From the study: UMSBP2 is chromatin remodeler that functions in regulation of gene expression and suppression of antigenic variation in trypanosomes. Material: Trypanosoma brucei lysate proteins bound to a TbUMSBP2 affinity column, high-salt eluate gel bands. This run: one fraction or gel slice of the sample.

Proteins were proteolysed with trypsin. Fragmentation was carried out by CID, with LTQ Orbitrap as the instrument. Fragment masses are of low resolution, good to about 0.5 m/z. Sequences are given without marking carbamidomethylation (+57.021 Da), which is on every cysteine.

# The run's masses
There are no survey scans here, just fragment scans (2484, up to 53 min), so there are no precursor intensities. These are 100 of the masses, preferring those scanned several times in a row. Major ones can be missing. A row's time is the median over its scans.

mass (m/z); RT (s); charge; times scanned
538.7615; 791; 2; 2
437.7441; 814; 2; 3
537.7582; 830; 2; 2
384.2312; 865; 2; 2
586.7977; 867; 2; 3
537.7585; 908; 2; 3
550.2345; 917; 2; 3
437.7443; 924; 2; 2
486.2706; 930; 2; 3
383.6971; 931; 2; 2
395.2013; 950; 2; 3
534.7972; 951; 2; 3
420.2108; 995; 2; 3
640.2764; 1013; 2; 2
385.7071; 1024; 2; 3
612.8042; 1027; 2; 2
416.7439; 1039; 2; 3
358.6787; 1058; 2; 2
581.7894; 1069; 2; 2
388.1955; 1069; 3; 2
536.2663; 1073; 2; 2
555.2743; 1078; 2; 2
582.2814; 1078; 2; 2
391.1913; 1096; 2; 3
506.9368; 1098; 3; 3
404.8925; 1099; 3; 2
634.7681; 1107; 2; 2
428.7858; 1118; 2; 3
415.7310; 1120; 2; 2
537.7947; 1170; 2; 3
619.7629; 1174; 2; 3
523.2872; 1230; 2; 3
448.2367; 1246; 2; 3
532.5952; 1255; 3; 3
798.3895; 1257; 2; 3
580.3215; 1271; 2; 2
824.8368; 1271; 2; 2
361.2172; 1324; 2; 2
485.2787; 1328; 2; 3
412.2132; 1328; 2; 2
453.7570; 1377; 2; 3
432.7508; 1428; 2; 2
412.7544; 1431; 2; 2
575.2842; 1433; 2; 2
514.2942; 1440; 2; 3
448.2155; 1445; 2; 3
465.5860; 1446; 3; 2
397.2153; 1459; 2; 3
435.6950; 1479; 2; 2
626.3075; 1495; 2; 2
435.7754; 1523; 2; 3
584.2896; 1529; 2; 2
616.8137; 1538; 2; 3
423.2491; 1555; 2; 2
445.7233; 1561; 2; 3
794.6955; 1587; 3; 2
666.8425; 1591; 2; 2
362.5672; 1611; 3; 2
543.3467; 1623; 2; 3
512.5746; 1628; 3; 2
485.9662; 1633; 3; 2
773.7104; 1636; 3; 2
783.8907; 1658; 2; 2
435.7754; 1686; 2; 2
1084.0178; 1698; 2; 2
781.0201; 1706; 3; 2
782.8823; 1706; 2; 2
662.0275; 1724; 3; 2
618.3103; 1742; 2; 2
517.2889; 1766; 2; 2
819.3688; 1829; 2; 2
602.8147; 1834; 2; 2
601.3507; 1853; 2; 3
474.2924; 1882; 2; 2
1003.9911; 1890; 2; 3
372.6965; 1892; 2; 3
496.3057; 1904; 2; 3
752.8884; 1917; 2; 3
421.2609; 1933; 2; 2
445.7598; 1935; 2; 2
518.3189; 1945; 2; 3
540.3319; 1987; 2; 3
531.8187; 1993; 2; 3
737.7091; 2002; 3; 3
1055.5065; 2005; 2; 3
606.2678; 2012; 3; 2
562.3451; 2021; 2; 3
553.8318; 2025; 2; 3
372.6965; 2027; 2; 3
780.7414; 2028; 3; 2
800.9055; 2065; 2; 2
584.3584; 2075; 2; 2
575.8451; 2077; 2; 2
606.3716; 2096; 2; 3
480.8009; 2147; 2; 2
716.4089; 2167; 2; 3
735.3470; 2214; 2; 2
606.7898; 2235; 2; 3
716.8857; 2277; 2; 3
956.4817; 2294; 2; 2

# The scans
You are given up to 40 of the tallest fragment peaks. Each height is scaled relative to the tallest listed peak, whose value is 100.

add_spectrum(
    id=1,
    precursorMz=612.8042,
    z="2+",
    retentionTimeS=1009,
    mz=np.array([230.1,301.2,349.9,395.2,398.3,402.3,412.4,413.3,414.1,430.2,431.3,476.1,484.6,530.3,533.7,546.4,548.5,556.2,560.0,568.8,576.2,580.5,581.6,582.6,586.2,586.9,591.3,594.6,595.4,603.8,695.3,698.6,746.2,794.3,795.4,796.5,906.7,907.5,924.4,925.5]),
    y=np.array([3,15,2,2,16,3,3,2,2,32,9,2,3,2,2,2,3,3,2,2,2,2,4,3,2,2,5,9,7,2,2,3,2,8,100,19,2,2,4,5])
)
Peaks accounted for:
- y3, 431.3
- y4, 530.3
- y6^2, 349.9
- y7, 795.4
- y7^2, 398.3
- y8, 924.4
- b2, 230.1
- b4, 430.2
- b7, 695.3
- b8, 794.3
- a4, 402.3
- b3 or y5^2, 301.2
- parent-H2O^2, 603.8
- y7 13C, 796.5
Rank 1: NDAEPPAVQQR 99%

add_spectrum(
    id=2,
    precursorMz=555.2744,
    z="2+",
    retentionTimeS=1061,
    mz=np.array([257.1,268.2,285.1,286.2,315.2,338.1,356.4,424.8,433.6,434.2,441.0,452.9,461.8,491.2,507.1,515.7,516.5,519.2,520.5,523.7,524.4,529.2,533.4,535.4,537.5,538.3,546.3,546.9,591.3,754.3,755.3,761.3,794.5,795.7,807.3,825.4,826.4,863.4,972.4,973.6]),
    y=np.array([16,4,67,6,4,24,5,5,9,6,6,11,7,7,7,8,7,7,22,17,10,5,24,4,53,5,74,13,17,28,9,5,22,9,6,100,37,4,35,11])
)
Peaks accounted for:
- y6, 591.3
- y7, 754.3
- y8, 825.4
- y9, 972.4
- b2, 285.1
- b4, 519.2
- b7, 761.3
- y8-H2O, 807.3
- b3-H2O, 338.1
- a2, 257.1
- a4, 491.2
- parent-H2O^2, 546.3
- y7 13C, 755.3
- y8 13C, 826.4
- y9 13C, 973.6
Rank 1: HFAYGNATTK 99%

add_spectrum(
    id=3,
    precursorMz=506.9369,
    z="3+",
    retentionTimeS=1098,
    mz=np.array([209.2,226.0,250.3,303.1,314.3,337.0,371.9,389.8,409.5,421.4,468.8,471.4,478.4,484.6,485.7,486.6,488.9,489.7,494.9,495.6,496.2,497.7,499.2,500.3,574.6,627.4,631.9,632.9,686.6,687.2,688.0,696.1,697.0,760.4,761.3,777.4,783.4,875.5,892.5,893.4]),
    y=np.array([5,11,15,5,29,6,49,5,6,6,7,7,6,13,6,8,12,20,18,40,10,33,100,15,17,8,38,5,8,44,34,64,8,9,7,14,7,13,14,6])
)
Peaks accounted for:
- y2, 303.1
- y4, 499.2
- y4^2, 250.3
- y5, 627.4
- y5^2, 314.3
- y6^2, 371.9
- y9^2, 574.6
- y10^2, 631.9
- y11^2, 696.1
- b6, 777.4
- b7, 892.5
- y4 13C, 500.3
- b7 13C, 893.4
Rank 1: KQDLYEDKPVQR 99%

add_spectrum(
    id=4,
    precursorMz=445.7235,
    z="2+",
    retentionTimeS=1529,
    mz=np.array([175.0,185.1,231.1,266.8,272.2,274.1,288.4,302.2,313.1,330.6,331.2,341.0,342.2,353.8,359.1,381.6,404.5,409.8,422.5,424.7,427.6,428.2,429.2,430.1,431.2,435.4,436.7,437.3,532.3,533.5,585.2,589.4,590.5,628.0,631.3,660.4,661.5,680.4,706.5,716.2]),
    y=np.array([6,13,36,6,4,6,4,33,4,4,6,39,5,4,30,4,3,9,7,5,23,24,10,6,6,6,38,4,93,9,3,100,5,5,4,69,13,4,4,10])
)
Peaks accounted for:
- y1, 175.0
- y2, 288.4
- y3, 435.4
- y4, 532.3
- y4^2, 266.8
- y5, 589.4
- y6, 660.4
- b2, 231.1
- b3, 302.2
- b4, 359.1
- b7, 716.2
- b6-H2O, 585.2
- a3, 274.1
- a5, 428.2
- parent-H2O^2, 436.7
- y4 13C, 533.5
- y5 13C, 590.5
- y6 13C, 661.5
Rank 1: DDAGPFLR 99%

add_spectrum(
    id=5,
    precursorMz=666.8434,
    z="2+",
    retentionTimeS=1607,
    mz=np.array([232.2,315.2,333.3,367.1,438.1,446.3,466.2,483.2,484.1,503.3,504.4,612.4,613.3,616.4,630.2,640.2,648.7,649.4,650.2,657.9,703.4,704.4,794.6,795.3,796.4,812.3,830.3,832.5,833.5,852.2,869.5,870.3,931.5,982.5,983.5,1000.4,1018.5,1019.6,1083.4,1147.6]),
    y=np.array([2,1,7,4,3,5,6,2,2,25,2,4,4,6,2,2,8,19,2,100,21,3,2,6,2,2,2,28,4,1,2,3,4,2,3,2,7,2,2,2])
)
Peaks accounted for:
- y2, 232.2
- y3, 333.3
- y4, 446.3
- y5, 503.3
- y6, 616.4
- y7, 703.4
- y8, 832.5
- y9, 931.5
- y9^2, 466.2
- y10, 1018.5
- y11, 1147.6
- b6, 630.2
- b8, 830.3
- b10, 1000.4
- b5-H2O, 483.2
- b6-H2O, 612.4
- b6-NH3, 613.3
- b8-H2O, 812.3
- b9-H2O, 869.5
- b9-NH3, 870.3
- b10-H2O, 982.5
- b10-NH3, 983.5
- parent-H2O^2, 657.9
- y5 13C, 504.4
- y7 13C, 704.4
- y8 13C, 833.5
- y10 13C, 1019.6
Rank 1: QGESVESLGLTGR 99%

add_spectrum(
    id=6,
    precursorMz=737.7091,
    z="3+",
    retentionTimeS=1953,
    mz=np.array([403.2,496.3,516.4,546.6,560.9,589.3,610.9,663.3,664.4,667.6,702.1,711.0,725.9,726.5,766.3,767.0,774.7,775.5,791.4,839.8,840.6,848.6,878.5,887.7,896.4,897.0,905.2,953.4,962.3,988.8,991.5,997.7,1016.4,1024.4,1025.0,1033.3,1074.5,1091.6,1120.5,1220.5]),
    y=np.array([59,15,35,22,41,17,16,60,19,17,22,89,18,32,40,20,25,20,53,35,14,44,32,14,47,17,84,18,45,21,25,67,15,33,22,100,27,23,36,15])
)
Peaks accounted for:
- y4, 403.2
- y5, 516.4
- y6, 663.3
- y7, 791.4
- y10, 1091.6
- y10^2, 546.6
- y11, 1220.5
- y11^2, 610.9
- y12^2, 667.6
- b8, 878.5
- b9, 991.5
- b9^2, 496.3
- b10, 1120.5
- b10^2, 560.9
- b11^2, 589.3
- b13^2, 711.0
- b15^2, 848.6
- b16^2, 905.2
- b17^2, 962.3
- b18^2, 997.7
- b19^2, 1033.3
- y9-H2O, 1016.4
- y10-NH3, 1074.5
- y14^2 or b14^2, 774.7
- b17-NH3^2 or b17-H2O^2, 953.4
Rank 1: LGEHNIDVLEGNEQFINAAK 99%

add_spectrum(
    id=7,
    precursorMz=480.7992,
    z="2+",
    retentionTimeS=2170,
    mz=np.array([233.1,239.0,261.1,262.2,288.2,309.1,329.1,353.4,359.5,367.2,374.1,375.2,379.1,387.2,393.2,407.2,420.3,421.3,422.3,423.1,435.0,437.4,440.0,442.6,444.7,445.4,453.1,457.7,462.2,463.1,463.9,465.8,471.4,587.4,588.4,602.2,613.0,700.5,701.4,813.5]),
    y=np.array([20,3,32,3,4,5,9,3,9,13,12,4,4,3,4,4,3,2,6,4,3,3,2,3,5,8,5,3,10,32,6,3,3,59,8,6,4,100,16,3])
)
Peaks accounted for:
- y2, 288.2
- y3, 359.5
- y5, 587.4
- y6, 700.5
- y7, 813.5
- b2, 261.1
- b3, 374.1
- a2, 233.1
- a4, 445.4
- b3 13C, 375.2
- y5 13C, 588.4
- y6 13C, 701.4
Rank 1: FLIVEALR 98%

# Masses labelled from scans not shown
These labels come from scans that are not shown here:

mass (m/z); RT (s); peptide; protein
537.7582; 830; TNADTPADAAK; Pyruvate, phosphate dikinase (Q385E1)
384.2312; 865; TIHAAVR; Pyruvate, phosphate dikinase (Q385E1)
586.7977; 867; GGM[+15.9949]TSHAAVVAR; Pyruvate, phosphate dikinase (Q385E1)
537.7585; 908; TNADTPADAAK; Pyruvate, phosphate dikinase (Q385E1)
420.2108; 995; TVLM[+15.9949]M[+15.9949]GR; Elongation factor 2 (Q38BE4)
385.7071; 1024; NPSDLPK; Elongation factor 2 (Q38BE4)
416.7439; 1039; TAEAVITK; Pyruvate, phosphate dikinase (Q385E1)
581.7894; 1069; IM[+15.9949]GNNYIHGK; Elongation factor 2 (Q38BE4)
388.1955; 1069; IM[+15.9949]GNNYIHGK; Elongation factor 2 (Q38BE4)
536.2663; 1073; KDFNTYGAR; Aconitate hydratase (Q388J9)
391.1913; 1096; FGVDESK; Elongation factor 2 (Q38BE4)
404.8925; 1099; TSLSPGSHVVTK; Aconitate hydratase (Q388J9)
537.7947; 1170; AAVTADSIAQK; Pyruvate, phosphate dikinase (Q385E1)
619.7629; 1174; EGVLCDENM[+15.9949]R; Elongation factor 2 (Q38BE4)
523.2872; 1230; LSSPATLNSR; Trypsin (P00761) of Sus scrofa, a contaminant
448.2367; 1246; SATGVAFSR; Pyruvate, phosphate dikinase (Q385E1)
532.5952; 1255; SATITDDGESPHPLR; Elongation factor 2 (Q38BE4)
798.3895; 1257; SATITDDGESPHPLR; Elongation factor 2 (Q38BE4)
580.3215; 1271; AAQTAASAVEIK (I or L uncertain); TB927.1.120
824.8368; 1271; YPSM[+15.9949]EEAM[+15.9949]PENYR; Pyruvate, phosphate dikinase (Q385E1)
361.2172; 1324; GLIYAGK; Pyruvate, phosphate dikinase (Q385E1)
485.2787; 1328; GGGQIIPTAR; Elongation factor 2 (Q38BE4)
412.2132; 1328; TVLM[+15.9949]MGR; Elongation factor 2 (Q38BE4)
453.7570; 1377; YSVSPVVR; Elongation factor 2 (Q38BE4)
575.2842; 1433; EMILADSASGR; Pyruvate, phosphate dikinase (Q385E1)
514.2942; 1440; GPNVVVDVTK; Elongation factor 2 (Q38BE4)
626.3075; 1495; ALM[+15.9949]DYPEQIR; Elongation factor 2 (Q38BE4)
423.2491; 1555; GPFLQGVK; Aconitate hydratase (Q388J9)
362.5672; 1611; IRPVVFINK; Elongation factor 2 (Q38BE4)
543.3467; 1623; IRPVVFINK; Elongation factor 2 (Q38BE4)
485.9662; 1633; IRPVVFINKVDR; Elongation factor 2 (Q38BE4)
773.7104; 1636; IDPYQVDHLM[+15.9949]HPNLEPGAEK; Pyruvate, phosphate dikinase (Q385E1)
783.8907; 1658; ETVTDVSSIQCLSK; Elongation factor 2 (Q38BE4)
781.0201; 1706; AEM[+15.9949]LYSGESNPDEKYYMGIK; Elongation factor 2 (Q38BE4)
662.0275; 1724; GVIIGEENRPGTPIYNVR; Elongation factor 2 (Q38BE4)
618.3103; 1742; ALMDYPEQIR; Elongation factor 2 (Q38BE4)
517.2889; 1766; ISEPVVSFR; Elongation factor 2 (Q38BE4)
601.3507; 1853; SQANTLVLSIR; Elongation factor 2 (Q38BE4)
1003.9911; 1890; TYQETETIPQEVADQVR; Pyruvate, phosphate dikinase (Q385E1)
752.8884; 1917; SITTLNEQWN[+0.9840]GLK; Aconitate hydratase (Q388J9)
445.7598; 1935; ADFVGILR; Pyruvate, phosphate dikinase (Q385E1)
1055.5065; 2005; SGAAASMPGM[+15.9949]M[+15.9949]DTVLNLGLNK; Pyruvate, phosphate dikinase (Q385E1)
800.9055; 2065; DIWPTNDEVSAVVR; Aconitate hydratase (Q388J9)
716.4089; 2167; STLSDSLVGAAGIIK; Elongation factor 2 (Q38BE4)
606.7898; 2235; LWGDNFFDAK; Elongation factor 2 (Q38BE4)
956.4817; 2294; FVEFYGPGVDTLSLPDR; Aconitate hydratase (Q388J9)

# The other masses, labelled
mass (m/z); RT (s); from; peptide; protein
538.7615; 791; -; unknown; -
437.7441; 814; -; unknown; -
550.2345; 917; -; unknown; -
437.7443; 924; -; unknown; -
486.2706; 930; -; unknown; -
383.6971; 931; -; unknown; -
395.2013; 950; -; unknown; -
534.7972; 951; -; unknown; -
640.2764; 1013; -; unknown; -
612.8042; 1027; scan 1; NDAEPPAVQQR; TB927.1.120
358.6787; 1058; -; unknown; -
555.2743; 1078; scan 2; HFAYGNATTK; Aminopeptidase (Q386F5)
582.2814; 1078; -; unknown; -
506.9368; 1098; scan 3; KQDLYEDKPVQR; Elongation factor 2 (Q38BE4)
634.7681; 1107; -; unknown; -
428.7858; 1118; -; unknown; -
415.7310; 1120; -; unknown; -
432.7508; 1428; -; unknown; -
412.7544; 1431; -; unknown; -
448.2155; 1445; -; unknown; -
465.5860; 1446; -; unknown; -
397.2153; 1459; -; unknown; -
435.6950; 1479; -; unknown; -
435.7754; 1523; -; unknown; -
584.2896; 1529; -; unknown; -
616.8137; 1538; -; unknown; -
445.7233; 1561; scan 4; DDAGPFLR; Pyruvate, phosphate dikinase (Q385E1)
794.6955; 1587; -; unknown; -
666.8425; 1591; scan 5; QGESVESLGLTGR; Aconitate hydratase (Q388J9)
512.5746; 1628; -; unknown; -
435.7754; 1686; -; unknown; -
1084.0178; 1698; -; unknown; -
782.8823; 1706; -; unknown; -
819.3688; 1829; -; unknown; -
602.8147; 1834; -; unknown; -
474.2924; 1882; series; likely a PEG-type polymer or detergent, in a series with steps of C2H4O; -
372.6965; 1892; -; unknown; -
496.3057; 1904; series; likely a PEG-type polymer or detergent, in a series with steps of C2H4O; -
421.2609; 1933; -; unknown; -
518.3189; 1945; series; likely a PEG-type polymer or detergent, in a series with steps of C2H4O; -
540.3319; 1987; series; likely a PEG-type polymer or detergent, in a series with steps of C2H4O; -
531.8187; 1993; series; likely a PEG-type polymer or detergent, in a series with steps of C2H4O; -
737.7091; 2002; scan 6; LGEHNIDVLEGNEQFINAAK; Trypsin (P00761) of Sus scrofa, a contaminant
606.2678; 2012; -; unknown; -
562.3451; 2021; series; likely a PEG-type polymer or detergent, in a series with steps of C2H4O; -
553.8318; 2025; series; likely a PEG-type polymer or detergent, in a series with steps of C2H4O; -
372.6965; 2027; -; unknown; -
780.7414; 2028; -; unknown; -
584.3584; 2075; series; likely a PEG-type polymer or detergent, in a series with steps of C2H4O; -
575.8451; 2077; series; likely a PEG-type polymer or detergent, in a series with steps of C2H4O; -
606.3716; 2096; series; likely a PEG-type polymer or detergent, in a series with steps of C2H4O; -
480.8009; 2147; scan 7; FLIVEALR; Plasma membrane ATPase (Q388Z3)
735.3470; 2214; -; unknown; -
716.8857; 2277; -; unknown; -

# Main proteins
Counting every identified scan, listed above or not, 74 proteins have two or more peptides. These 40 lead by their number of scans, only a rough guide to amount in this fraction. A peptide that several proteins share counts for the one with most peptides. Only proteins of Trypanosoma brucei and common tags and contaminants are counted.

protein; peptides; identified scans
Elongation factor 2 (Tb10.70.2650, Q38BE4); 55; 197
Pyruvate, phosphate dikinase (Tb11.02.4150, Q385E1); 64; 154
Aconitate hydratase (Tb10.61.2880, Q388J9); 46; 90
Aminopeptidase (Tb11.02.1070, Q386F5); 47; 67
Heat shock protein, putative (Tb10.389.0880, Q388X2); 33; 42
Keratin, type II cytoskeletal 1 (KRT1, P04264, Homo sapiens), a common contaminant; 30; 41
Trypsin (P00761, Sus scrofa), a common contaminant; 5; 37
Retrotransposon hot spot (RHS) protein, putative retrotransposon hot spot protein 4 (RHS4), putative (TB927.1.120, Q8IFI8); 31; 36
threonine--tRNA ligase (Tb05.28F8.150, Q57W54); 23; 26
Keratin, type I cytoskeletal 10 (KRT10, P13645, Homo sapiens), a common contaminant; 21; 24
Phosphodiesterase (Tb09.160.3590, Q38F46); 20; 23
Argonaute-like protein (Tb10.406.0020, Q389P5); 21; 22
Flagellar attachment zone protein 1 conserved domain-containing protein (Tb09.160.1160, Q38FS0); 18; 21
Aminopeptidase (Tb03.48K5.390, Q582Q6); 18; 20
Retrotransposon hot spot (RHS) protein, putative (3B10.95, Q584N3); 16; 19
Retrotransposon hot spot (RHS) protein, putative (3B10.235, Q584M5); 14; 19
Cytoskeleton-associated protein CAP5.5, putative (Tb04.1D20.740, Q57XZ9); 15; 18
Keratin, type I cytoskeletal 9 (KRT9, P35527, Homo sapiens), a common contaminant; 14; 18
Retrotransposon hot spot (RHS) protein, putative (3B10.125, D7SGA2); 14; 17
Heat shock protein 83 (HSP83, P12861); 12; 16
Keratin, type II cytoskeletal 2 epidermal (KRT2, P35908, Homo sapiens), a common contaminant; 14; 14
Lipophosphoglycan biosynthetic protein, putative (Tb03.28C22.1060, Q57W94); 13; 14
Elongation factor 1-alpha 1 (TEF1, P86934); 10; 14
Plasma membrane ATPase (Tb10.389.1180, Q388Z3); 12; 12
Uncharacterized protein (Tb11.01.4370, Q382S8); 11; 12
Heat shock protein 100 (HSP100, P31543); 10; 11
Retrotransposon hot spot (RHS) protein, putative (3B10.5, Q584N8); 10; 10
Microtubule-associated protein 2 (Tb10.v4.0052, Q4FKN8); 7; 10
Leucine-rich repeat protein (LRRP) (Tb11.02.4230, Q385D2); 9; 9
non-specific serine/threonine protein kinase (Tb06.30P15.520, Q586G9); 7; 9
Retrotransposon hot spot (RHS) protein, putative (3B10.75, Q584N4); 8; 8
RNA editing 3' exouridylylase MP99 (Tb10.70.3850, Q38BP2); 7; 7
Glycine cleavage system P protein (Tb07.43M14.350, Q57V19); 6; 7
Beta-lactoglobulin (LGB, P02754, Bos taurus), a common contaminant; 5; 7
oxoglutarate dehydrogenase (succinyl-transferring) (Tb11.01.1740, Q383T1); 6; 6
26S proteasome regulatory non-ATPase subunit (Tb03.5L5.730, Q580S3); 5; 6
Chaperonin HSP60, mitochondrial (HSP60, Q37683); 5; 5
Retrotransposon hot spot (RHS) protein, putative (3B10.190, Q584M7); 4; 5
Keratin, type II cytoskeletal 5 (KRT5, P13647, Homo sapiens), a common contaminant; 4; 4
Keratin, type I cytoskeletal 16 (KRT16, P08779, Homo sapiens), a common contaminant; 4; 4